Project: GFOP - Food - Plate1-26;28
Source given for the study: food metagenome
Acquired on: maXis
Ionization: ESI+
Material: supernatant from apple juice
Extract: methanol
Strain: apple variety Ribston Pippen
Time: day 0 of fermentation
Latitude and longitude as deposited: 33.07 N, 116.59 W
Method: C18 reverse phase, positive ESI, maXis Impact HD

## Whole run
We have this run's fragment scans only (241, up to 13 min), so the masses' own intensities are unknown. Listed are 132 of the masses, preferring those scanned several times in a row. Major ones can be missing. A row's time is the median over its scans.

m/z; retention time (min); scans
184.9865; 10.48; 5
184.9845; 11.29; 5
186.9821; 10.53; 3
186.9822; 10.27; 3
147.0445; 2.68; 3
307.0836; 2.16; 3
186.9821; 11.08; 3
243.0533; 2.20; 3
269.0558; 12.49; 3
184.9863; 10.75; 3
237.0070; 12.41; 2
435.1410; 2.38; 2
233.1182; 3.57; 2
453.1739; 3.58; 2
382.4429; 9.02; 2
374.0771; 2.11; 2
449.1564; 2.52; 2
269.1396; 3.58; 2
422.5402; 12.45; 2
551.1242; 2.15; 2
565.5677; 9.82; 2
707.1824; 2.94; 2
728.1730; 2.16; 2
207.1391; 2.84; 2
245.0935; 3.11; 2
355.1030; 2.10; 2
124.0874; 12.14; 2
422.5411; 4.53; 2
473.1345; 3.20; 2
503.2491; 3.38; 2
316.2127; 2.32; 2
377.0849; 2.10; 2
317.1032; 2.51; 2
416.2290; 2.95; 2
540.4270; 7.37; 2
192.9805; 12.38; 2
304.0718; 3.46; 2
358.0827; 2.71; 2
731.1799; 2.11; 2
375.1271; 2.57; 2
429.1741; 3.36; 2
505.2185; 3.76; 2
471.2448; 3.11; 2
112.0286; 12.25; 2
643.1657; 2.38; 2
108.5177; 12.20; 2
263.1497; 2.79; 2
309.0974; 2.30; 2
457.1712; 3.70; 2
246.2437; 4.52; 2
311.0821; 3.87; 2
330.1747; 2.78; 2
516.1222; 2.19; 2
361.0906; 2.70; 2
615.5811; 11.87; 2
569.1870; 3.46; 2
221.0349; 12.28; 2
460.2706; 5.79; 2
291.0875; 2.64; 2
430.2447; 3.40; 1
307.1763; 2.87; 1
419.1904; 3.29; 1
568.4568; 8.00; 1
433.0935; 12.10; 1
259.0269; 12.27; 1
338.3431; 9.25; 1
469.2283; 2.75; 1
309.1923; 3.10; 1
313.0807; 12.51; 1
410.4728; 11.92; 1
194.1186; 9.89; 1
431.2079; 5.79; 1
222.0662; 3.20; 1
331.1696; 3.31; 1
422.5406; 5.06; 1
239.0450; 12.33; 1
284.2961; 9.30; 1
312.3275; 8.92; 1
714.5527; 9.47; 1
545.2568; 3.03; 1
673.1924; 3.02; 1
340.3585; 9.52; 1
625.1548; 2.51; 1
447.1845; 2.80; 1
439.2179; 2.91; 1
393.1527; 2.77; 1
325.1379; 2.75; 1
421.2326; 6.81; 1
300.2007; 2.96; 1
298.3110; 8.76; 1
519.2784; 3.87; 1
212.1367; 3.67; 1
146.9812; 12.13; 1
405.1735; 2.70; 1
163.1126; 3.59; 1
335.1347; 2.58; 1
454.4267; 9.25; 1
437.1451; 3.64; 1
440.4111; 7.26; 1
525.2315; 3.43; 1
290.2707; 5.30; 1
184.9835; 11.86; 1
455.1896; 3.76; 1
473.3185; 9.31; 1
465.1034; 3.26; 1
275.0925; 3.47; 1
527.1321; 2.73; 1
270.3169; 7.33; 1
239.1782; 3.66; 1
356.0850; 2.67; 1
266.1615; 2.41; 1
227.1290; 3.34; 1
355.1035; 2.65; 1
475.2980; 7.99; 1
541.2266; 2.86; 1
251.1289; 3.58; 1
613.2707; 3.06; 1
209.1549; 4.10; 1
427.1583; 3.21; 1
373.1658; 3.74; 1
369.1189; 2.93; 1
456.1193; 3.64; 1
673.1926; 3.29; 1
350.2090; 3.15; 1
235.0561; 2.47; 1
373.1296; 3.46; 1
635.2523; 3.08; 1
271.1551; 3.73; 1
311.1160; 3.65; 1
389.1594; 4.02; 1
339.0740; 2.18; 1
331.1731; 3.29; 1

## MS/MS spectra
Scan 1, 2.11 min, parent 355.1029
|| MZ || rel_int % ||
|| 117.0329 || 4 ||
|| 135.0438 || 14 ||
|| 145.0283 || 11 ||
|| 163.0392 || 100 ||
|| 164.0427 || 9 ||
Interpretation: Level 2: Chlorogenic Acid | C16H18O9 | [M+H]+ | O=C(C=Cc1ccc(O)c(O)c1)OC1CC(O)(C(=O)O)CC(O)C1O Could also be Cryptochlorogenic acid (O=C(C=Cc1ccc(O)c(O)c1)OC1C(O)CC(O)(C(=O)O)CC1O).
Peak formulas, by exact mass: 163.0392 = C9H7O3+; 145.0283 = C9H5O2+; 135.0438 = C8H7O2+; 117.0329 = C8H5O+

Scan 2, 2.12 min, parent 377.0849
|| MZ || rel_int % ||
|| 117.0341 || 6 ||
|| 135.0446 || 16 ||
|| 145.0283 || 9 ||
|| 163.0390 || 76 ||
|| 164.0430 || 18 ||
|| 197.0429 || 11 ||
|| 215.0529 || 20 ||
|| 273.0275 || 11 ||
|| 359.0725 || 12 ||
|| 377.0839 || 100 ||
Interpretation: Comes out with scan 1, and the two masses fit one molecule, C16H18O9, as [M+H]+ there and [M+Na]+ here. C16H18O9, [M+Na]+: Chlorogenic Acid or an isomer (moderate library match). O=C(C=Cc1ccc(O)c(O)c1)OC1CC(O)(C(=O)O)CC(O)C1O The spectrum does not separate it from Cryptochlorogenic acid (O=C(C=Cc1ccc(O)c(O)c1)OC1C(O)CC(O)(C(=O)O)CC1O).
Peak formulas, by exact mass: 377.0839 = precursor; 215.0529 = C7H12NaO6+; 197.0429 = C7H10NaO5+; 163.0390 = C9H7O3+; 145.0283 = C9H5O2+; 135.0446 = C8H7O2+; 117.0341 = C8H5O+

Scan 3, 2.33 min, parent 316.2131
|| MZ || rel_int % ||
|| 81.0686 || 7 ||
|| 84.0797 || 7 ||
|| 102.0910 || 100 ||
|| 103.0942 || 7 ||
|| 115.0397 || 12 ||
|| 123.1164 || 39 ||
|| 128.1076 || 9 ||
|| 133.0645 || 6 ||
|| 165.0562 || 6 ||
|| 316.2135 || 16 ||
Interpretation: Likely formula C16H29NO5 ([M+H]+, ion C16H30NO5+). Estimated probability 0.88. Class: Fatty Acyls.
Candidates for C16H29NO5 [M+H]+, with the chance of each: COC(=O)CCC(=O)OCCN1C(C)(C)CC(O)CC1(C)C, p=0.11; CC1(C)CC(OC(=O)CCCC(=O)O)CC(C)(C)N1CCO (in silico), p=0.03; COC(=O)CCC(=O)OC1CC(C)(C)N(CCO)C(C)(C)C1 (in silico), p=0.03; not listed, p=0.83
Peak formulas, by exact mass: 316.2135 = precursor; 165.0562 = C9H9O3+; 133.0645 = C9H9O+; 128.1076 = C7H14NO+; 123.1164 = C9H15+; 115.0397 = C5H7O3+; 102.0910 = C5H12NO+; 84.0797 = C5H10N+

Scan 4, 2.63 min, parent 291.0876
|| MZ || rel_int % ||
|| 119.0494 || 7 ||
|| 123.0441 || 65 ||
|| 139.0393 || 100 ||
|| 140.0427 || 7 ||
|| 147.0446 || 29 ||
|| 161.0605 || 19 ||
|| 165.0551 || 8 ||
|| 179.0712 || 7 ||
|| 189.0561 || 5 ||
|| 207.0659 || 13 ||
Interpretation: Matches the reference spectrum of epicatechin. Formula C15H14O6, ion [M+H]+, structure Oc1cc(O)c2c(c1)OC(c1ccc(O)c(O)c1)C(O)C2. The isomer 3`,4,4`,5,7-Pentahydroxyflavan (Oc1cc(O)c2c(c1)OC(c1ccc(O)c(O)c1)CC2O) fits about as well.
Peak formulas, by exact mass: 207.0659 = C11H11O4+ (C4H4O2 lost); 189.0561 = C11H9O3+; 179.0712 = C10H11O3+; 165.0551 = C9H9O3+; 161.0605 = C10H9O2+; 147.0446 = C9H7O2+; 139.0393 = C7H7O3+; 123.0441 = C7H7O2+; 119.0494 = C8H7O+

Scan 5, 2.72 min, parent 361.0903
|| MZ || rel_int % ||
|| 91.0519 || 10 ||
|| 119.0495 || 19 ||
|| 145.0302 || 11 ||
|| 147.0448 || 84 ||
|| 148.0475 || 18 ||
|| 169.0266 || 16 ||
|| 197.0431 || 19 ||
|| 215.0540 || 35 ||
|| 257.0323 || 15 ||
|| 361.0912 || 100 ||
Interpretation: Formula C16H18O8, ion [M+Na]+. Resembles 1,3,4-trihydroxy-5-[(E)-3-(4-hydroxyphenyl)prop-2-enoyl]oxycyclohexane-1-carboxylic acid (O=C(C=Cc1ccc(O)cc1)OC1CC(O)(C(=O)O)CC(O)C1O) but not peak for peak; possibly an isomer. Belongs to Organic oxygen compounds > Organooxygen compounds.
Peak formulas, by exact mass: 361.0912 = precursor; 197.0431 = C7H10NaO5+; 169.0266 = C9H6NaO2+; 147.0448 = C9H7O2+; 119.0495 = C8H7O+

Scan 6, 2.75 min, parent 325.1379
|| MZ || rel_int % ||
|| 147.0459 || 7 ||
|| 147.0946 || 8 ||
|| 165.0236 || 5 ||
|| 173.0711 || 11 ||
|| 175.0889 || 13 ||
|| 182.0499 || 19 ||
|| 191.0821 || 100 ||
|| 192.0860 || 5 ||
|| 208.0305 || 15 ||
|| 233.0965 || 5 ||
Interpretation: Tentatively Quinoxalinedione + 2Methyl +, Cc1cc2[nH]c(=O)c(=O)n(CC(O)C(O)C(O)CO)c2cc1C (C15H20N2O6, [M+H]+). A better scan would help confirm this. Estimated probability 0.67.
Candidates for C15H20N2O6 [M+H]+, with the chance of each: Quinoxalinedione + 2Methyl +, Cc1cc2[nH]c(=O)c(=O)n(CC(O)C(O)C(O)CO)c2cc1C, p=0.67; Cc1cc2[nH]c(=O)c(=O)[nH]c2c(CC(O)C(O)C(O)CO)c1C, p=0.04; not listed, p=0.29
Peak formulas, by exact mass: 191.0821 = C10H11N2O2+; 173.0711 = C10H9N2O+

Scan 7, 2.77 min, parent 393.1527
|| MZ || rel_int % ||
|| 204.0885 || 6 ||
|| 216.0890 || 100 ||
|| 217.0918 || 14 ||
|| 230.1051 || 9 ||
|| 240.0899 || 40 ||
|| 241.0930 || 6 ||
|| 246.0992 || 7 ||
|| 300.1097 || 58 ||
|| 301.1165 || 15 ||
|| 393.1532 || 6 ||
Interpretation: Tentatively COC(=O)NC(C(=O)OC)C(O)Cc1c(C)nc2n(C)c3nc[nH]c3c(=O)n12 (C16H20N6O6, [M+H]+). Estimated probability 0.67. Class: Carboxylic acids and derivatives.
Candidates for C16H20N6O6 [M+H]+, with the chance of each: COC(=O)NC(C(=O)OC)C(O)Cc1c(C)nc2n(C)c3nc[nH]c3c(=O)n12, p=0.67; COC(=O)NC(CC(O)c1c(C)nc2n(C)c3nc[nH]c3c(=O)n12)C(=O)OC (in silico), p=0.03; not listed, p=0.30
Peak formulas, by exact mass: 393.1532 = precursor; 301.1165 = C11H17N4O6+ (C5H4N2 lost); 300.1097 = C14H14N5O3+ (C2H7NO3 lost); 230.1051 = C11H12N5O+

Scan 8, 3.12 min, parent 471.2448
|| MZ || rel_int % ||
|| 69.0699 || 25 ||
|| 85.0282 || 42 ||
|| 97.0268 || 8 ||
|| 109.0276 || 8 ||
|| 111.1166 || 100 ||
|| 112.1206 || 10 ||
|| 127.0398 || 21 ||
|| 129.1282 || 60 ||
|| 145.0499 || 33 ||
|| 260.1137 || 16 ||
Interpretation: Level 3: C20H38O12 | [M+H]+ | C1(OCCC(O)CCC(C)C)OC(CO)C(O)C(O)C1OC1OC(CO)C(O)C(O)C1O or isomer.
Peak formulas, by exact mass: 145.0499 = C6H9O4+; 129.1282 = C8H17O+; 127.0398 = C6H7O3+; 111.1166 = C8H15+; 109.0276 = C6H5O2+; 85.0282 = C4H5O2+

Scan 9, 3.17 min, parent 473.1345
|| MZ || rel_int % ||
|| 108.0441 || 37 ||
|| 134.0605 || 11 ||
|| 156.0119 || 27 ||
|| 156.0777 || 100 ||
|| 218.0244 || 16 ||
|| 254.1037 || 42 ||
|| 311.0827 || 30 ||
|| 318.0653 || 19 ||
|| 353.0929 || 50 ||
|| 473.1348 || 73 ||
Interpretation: Likely formula C18H24N4O9S ([M+H]+, ion C18H25N4O9S+). Estimated probability 1.00. Class: Benzene and substituted derivatives.
Candidates for C18H24N4O9S [M+H]+, with the chance of each: COc1cc(NS(=O)(=O)c2ccc(NC3OC(CO)C(O)C(O)C3O)cc2)nc(OC)n1 (in silico), p=0.18; not listed, p=0.82
Peak formulas, by exact mass: 473.1348 = precursor; 318.0653 = C12H16NO7S+; 311.0827 = C12H15N4O4S+; 254.1037 = C12H16NO5+; 156.0777 = C6H10N3O2+; 156.0119 = C6H6NO2S+; 134.0605 = C8H8NO+; 108.0441 = C6H6NO+

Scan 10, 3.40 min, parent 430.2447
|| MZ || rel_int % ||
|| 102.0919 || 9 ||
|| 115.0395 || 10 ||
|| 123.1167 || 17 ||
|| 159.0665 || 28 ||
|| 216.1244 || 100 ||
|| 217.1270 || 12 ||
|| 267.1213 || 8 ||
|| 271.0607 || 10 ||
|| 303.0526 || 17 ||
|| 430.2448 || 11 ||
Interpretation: [M+H]+ of C21H35NO8, probably COC(=O)CCC(=O)OCCN1C(C)(C)CC(OC(=O)CCC(=O)OC)CC1(C)C. Estimated probability 0.76. Class: Carboxylic acids and derivatives.
Candidates for C21H35NO8 [M+H]+, with the chance of each: COC(=O)CCC(=O)OCCN1C(C)(C)CC(OC(=O)CCC(=O)OC)CC1(C)C, p=0.76; not listed, p=0.24
Peak formulas, by exact mass: 430.2448 = precursor; 267.1213 = C14H19O5+; 216.1244 = C10H18NO4+; 159.0665 = C7H11O4+; 123.1167 = C9H15+; 115.0395 = C5H7O3+; 102.0919 = C5H12NO+

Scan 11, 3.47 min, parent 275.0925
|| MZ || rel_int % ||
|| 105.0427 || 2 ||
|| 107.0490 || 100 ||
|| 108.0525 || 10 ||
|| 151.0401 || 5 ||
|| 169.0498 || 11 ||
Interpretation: Tentatively phloretin, O=C(CCc1ccc(O)cc1)c1c(O)cc(O)cc1O (C15H14O5, [M+H]+). Estimated probability 0.62. Class: Linear 1,3-diarylpropanoids.
Candidates for C15H14O5 [M+H]+, with the chance of each: phloretin, O=C(CCc1ccc(O)cc1)c1c(O)cc(O)cc1O, p=0.62; not listed, p=0.38
Peak formulas, by exact mass: 169.0498 = C8H9O4+; 151.0401 = C8H7O3+; 107.0490 = C7H7O+

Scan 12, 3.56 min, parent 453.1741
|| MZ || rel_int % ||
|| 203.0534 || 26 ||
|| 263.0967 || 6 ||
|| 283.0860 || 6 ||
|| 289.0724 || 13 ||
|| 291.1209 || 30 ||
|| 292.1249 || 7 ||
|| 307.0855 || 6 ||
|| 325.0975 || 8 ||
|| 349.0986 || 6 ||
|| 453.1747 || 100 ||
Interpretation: Likely formula C20H30O10 ([M+Na]+, ion C20H30NaO10+). Estimated probability 0.97.
Peak formulas, by exact mass: 453.1747 = precursor; 291.1209 = C14H20NaO5+; 203.0534 = C6H12NaO6+

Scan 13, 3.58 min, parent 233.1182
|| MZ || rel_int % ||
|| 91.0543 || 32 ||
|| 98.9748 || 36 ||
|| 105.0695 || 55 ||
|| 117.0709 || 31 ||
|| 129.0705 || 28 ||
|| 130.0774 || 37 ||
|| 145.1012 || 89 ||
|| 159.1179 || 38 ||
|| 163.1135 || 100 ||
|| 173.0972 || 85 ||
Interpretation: Likely formula C14H16O3 ([M+H]+, ion C14H17O3+). Estimated probability 0.78.
Peak formulas, by exact mass: 173.0972 = C12H13O+ (C2H4O2 lost); 163.1135 = C11H15O+ (C3H2O2 lost); 159.1179 = C12H15+ (C2H2O3 lost); 145.1012 = C11H13+ (C3H4O3 lost); 129.0705 = C10H9+; 117.0709 = C9H9+; 105.0695 = C8H9+; 91.0543 = C7H7+

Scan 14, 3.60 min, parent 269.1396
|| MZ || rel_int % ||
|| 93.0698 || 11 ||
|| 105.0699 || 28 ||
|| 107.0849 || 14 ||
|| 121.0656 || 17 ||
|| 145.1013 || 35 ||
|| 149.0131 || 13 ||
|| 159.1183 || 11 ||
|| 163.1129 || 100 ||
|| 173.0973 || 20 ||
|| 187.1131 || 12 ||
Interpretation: Likely formula C14H20O5 ([M+H]+, ion C14H21O5+). Estimated probability 0.97.
Peak formulas, by exact mass: 187.1131 = C13H15O+; 173.0973 = C12H13O+; 163.1129 = C11H15O+; 159.1183 = C12H15+; 145.1013 = C11H13+; 121.0656 = C8H9O+; 107.0849 = C8H11+; 105.0699 = C8H9+; 93.0698 = C7H9+

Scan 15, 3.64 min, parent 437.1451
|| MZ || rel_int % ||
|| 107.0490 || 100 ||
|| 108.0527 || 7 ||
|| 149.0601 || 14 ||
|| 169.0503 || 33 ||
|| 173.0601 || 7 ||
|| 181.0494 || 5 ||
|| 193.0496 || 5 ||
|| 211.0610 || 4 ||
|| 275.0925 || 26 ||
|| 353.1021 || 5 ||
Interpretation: Level 2: Phloridzin | C21H24O10 | [M+H]+ | O=C(CCc1ccc(O)cc1)c1c(O)cc(O)cc1OC1OC(CO)C(O)C(O)C1O Isomers are not excluded. Compound class: Phenylpropanoids and polyketides / Flavonoids.
Peak formulas, by exact mass: 353.1021 = C20H17O6+; 275.0925 = C15H15O5+; 211.0610 = C10H11O5+; 193.0496 = C10H9O4+; 181.0494 = C9H9O4+; 173.0601 = C11H9O2+; 169.0503 = C8H9O4+; 149.0601 = C9H9O2+; 107.0490 = C7H7O+

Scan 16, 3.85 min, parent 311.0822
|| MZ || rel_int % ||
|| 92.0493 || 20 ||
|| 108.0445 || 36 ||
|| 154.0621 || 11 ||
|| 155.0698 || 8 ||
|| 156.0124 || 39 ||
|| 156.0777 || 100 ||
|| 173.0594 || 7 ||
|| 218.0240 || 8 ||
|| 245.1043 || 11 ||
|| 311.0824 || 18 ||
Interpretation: [M+H]+ of C12H14N4O4S, probably Sulfadimethoxine, COc1cc(NS(=O)(=O)c2ccc(N)cc2)nc(OC)n1. Estimated probability 0.79.
Candidates for C12H14N4O4S [M+H]+, with the chance of each: Sulfadimethoxine, COc1cc(NS(=O)(=O)c2ccc(N)cc2)nc(OC)n1, p=0.79; sulphamoprine, COc1cc(OC)nc(NS(=O)(=O)c2ccc(N)cc2)n1, p=0.09; Sulfadoxine, COc1ncnc(NS(=O)(=O)c2ccc(N)cc2)c1OC, p=0.05; not listed, p=0.07
Peak formulas, by exact mass: 311.0824 = precursor; 245.1043 = C12H13N4O2+ (H2O2S lost); 218.0240 = C6H8N3O4S+ (C6H7N lost); 156.0777 = C6H10N3O2+; 156.0124 = C6H6NO2S+; 155.0698 = C8H11O3+; 154.0621 = C6H8N3O2+; 108.0445 = C6H6NO+; 92.0493 = C6H6N+

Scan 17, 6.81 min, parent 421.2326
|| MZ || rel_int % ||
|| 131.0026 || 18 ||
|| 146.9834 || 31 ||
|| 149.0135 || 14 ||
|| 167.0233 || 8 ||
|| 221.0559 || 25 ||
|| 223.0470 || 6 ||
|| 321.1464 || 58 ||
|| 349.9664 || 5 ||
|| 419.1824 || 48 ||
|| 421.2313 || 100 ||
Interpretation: C18H39O7P, seen as [M+Na]+; assigned to Tri(butoxyethyl)phosphate, CCCCOCCOP(=O)(OCCOCCCC)OCCOCCCC. Estimated probability 0.91.
Candidates for C18H39O7P [M+Na]+, with the chance of each: Tri(butoxyethyl)phosphate, CCCCOCCOP(=O)(OCCOCCCC)OCCOCCCC, p=0.91; not listed, p=0.09
Peak formulas, by exact mass: 421.2313 = precursor; 321.1464 = C12H27NaO6P+; 221.0559 = C6H15NaO5P+

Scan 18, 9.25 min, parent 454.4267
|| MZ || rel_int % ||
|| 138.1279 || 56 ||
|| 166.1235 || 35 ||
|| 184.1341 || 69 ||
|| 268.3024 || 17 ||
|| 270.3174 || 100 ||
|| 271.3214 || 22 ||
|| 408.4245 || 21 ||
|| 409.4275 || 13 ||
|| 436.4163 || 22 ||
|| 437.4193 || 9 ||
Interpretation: [M+H]+ of C28H55NO3; a weak lead is 10-(octadecylamino)-10-oxodecanoic acid, CCCCCCCCCCCCCCCCCCNC(=O)CCCCCCCCC(=O)O or something close to it. Estimated probability 0.69. Class: Fatty Acyls.
Peak formulas, by exact mass: 436.4163 = C28H54NO2+ (H2O lost); 270.3174 = C18H40N+; 268.3024 = C18H38N+; 184.1341 = C10H18NO2+; 166.1235 = C10H16NO+; 138.1279 = C9H16N+

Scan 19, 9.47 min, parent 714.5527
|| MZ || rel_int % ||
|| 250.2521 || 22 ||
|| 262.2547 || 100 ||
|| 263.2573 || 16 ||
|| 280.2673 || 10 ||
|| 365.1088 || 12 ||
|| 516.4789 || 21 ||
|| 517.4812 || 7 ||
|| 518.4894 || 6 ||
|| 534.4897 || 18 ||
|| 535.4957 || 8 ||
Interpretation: A weak lead: HexCer 34:2;O3, C40H75NO9, [M+H]+. Estimated probability 0.52.
Peak formulas, by exact mass: 534.4897 = C34H64NO3+; 516.4789 = C34H62NO2+; 262.2547 = C18H32N+; 250.2521 = C17H32N+

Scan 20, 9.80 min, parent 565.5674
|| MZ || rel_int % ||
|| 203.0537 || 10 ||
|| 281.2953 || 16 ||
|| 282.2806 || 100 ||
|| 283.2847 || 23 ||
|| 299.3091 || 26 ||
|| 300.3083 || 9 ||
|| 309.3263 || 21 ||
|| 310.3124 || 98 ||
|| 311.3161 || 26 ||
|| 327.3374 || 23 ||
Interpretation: [M+H]+ of C36H72N2O2; probably N-[2-(hexadecanoylamino)ethyl]octadecanamide, CCCCCCCCCCCCCCCCCC(=O)NCCNC(=O)CCCCCCCCCCCCCCC or a near isomer. Estimated probability 0.73.
Peak formulas, by exact mass: 327.3374 = C20H43N2O+; 310.3124 = C20H40NO+; 309.3263 = C20H41N2+; 282.2806 = C18H36NO+; 281.2953 = C18H37N2+

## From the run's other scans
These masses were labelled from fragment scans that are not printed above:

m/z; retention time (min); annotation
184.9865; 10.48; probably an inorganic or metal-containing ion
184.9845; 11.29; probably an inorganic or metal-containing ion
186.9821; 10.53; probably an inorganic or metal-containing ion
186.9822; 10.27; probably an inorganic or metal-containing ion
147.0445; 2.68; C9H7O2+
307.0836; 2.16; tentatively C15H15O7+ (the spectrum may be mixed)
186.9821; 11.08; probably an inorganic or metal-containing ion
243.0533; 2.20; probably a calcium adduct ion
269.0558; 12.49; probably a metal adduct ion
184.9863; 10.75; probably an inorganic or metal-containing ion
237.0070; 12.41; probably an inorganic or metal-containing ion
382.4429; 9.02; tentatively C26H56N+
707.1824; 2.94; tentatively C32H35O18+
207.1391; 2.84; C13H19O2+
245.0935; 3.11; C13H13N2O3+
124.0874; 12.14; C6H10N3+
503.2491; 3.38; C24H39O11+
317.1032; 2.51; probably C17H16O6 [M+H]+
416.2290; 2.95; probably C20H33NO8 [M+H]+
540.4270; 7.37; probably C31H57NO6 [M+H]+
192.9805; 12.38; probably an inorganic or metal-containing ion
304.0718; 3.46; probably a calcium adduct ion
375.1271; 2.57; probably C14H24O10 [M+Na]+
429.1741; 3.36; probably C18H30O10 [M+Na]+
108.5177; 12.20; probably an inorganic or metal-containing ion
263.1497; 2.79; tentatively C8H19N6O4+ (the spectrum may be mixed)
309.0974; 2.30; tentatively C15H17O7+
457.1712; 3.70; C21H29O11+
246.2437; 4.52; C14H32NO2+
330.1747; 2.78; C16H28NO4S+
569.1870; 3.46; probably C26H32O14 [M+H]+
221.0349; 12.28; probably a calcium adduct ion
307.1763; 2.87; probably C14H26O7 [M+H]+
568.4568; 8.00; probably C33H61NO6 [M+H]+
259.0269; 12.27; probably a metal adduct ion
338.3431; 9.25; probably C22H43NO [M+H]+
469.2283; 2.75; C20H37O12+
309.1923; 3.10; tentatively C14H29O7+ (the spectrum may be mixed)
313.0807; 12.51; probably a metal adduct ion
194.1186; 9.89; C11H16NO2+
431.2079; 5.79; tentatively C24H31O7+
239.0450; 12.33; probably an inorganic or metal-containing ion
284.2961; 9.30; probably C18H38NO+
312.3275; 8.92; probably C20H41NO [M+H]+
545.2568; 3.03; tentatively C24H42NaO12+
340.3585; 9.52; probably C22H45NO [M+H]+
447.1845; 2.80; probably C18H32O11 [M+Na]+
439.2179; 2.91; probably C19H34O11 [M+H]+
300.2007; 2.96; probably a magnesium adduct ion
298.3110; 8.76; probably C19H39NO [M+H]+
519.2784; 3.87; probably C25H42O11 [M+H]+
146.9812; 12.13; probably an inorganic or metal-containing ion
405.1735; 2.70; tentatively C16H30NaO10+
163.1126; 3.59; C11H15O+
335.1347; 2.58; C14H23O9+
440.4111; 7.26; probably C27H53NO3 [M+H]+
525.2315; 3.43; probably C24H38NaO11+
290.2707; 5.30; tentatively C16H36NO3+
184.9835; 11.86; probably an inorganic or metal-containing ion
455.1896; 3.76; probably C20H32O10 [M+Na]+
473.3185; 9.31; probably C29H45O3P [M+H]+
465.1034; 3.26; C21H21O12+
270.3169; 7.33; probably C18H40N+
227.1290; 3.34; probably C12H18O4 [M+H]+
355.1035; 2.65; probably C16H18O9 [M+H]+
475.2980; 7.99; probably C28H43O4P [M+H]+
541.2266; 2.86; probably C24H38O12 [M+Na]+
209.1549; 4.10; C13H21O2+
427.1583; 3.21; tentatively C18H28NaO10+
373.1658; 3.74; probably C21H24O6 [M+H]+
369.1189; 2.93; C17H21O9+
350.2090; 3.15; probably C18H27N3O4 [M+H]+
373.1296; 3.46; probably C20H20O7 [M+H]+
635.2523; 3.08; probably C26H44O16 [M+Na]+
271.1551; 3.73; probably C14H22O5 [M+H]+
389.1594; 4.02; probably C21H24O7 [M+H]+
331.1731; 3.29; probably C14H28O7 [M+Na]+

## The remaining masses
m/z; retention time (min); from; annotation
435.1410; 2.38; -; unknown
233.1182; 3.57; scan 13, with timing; probably [M+H-2H2O]+ of the molecule that gives 269.1396 (C14H20O5)
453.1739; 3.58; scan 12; probably C20H30O10 [M+Na]+
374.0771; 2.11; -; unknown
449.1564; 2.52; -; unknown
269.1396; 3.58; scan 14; probably C14H20O5 [M+H]+
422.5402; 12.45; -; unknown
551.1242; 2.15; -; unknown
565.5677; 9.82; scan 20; likely N-[2-(hexadecanoylamino)ethyl]octadecanamide or an isomer, C36H72N2O2 [M+H]+, usually a lab contaminant
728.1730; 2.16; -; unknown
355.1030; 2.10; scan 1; putatively Chlorogenic Acid or an isomer, C16H18O9 [M+H]+
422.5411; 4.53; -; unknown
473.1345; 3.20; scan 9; probably C18H24N4O9S [M+H]+
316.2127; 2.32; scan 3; probably C16H29NO5 [M+H]+
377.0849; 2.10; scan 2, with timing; probably [M+Na]+ of the molecule that gives 355.1030 (putatively Chlorogenic Acid or an isomer)
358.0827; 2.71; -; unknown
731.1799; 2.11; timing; probably [2M+Na]+ of the molecule that gives 355.1030 (putatively Chlorogenic Acid or an isomer)
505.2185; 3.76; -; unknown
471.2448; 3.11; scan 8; tentatively CC(C)CCC(O)CCOC1OC(CO)C(O)C(O)C1OC1OC(CO)C(O)C(O)C1O or an isomer, C20H38O12 [M+H]+
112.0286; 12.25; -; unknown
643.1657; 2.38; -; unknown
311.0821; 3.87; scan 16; likely Sulfadimethoxine, C12H14N4O4S [M+H]+, often an added standard
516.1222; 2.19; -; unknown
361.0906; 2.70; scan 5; tentatively 1,3,4-trihydroxy-5-[(E)-3-(4-hydroxyphenyl)prop-2-enoyl]oxycyclohexane-1-carboxylic acid or an isomer, C16H18O8 [M+Na]+
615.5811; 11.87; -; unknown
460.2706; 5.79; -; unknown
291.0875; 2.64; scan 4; putatively epicatechin or an isomer, C15H14O6 [M+H]+
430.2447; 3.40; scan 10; likely COC(=O)CCC(=O)OCCN1C(C)(C)CC(OC(=O)CCC(=O)OC)CC1(C)C, C21H35NO8 [M+H]+, usually a lab contaminant
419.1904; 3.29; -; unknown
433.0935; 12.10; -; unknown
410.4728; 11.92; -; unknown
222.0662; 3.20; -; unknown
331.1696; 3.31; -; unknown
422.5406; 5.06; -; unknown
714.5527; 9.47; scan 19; tentatively HexCer 34:2;O3, C40H75NO9 [M+H]+
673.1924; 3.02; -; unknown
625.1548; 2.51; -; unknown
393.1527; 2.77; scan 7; tentatively COC(=O)NC(C(=O)OC)C(O)Cc1c(C)nc2n(C)c3nc[nH]c3c(=O)n12, C16H20N6O6 [M+H]+
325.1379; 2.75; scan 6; tentatively Quinoxalinedione + 2Methyl +, C15H20N2O6 [M+H]+
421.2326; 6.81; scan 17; Tri(butoxyethyl)phosphate, C18H39O7P [M+Na]+, usually a lab contaminant
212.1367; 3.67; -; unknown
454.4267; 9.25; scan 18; tentatively 10-(octadecylamino)-10-oxodecanoic acid or an isomer, C28H55NO3 [M+H]+, usually a lab contaminant
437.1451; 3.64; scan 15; putatively Phloridzin or an isomer, C21H24O10 [M+H]+
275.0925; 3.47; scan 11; tentatively phloretin, C15H14O5 [M+H]+
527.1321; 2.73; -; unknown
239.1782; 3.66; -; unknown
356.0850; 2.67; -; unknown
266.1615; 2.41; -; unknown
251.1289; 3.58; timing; probably [M+H-H2O]+ of the molecule that gives 269.1396 (C14H20O5)
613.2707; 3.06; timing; probably [M+H]+ of the molecule that gives 635.2523 (C26H44O16)
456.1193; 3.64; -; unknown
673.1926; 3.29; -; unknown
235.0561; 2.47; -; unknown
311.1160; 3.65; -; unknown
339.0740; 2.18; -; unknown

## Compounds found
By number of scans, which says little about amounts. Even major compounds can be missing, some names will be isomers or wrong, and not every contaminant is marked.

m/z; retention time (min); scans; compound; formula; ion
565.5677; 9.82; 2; likely N-[2-(hexadecanoylamino)ethyl]octadecanamide or an isomer, usually a lab contaminant; C36H72N2O2; [M+H]+
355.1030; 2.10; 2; putatively Chlorogenic Acid or an isomer; C16H18O9; [M+H]+
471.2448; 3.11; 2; tentatively CC(C)CCC(O)CCOC1OC(CO)C(O)C(O)C1OC1OC(CO)C(O)C(O)C1O or an isomer; C20H38O12; [M+H]+
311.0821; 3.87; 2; likely Sulfadimethoxine, often an added standard; C12H14N4O4S; [M+H]+
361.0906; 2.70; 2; tentatively 1,3,4-trihydroxy-5-[(E)-3-(4-hydroxyphenyl)prop-2-enoyl]oxycyclohexane-1-carboxylic acid or an isomer; C16H18O8; [M+Na]+
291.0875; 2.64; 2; putatively epicatechin or an isomer; C15H14O6; [M+H]+
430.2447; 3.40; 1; likely COC(=O)CCC(=O)OCCN1C(C)(C)CC(OC(=O)CCC(=O)OC)CC1(C)C, usually a lab contaminant; C21H35NO8; [M+H]+
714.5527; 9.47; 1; tentatively HexCer 34:2;O3; C40H75NO9; [M+H]+
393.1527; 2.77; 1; tentatively COC(=O)NC(C(=O)OC)C(O)Cc1c(C)nc2n(C)c3nc[nH]c3c(=O)n12; C16H20N6O6; [M+H]+
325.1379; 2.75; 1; tentatively Quinoxalinedione + 2Methyl +; C15H20N2O6; [M+H]+
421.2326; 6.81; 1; Tri(butoxyethyl)phosphate, usually a lab contaminant; C18H39O7P; [M+Na]+
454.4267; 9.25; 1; tentatively 10-(octadecylamino)-10-oxodecanoic acid or an isomer, usually a lab contaminant; C28H55NO3; [M+H]+
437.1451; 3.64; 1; putatively Phloridzin or an isomer; C21H24O10; [M+H]+
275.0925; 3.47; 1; tentatively phloretin; C15H14O5; [M+H]+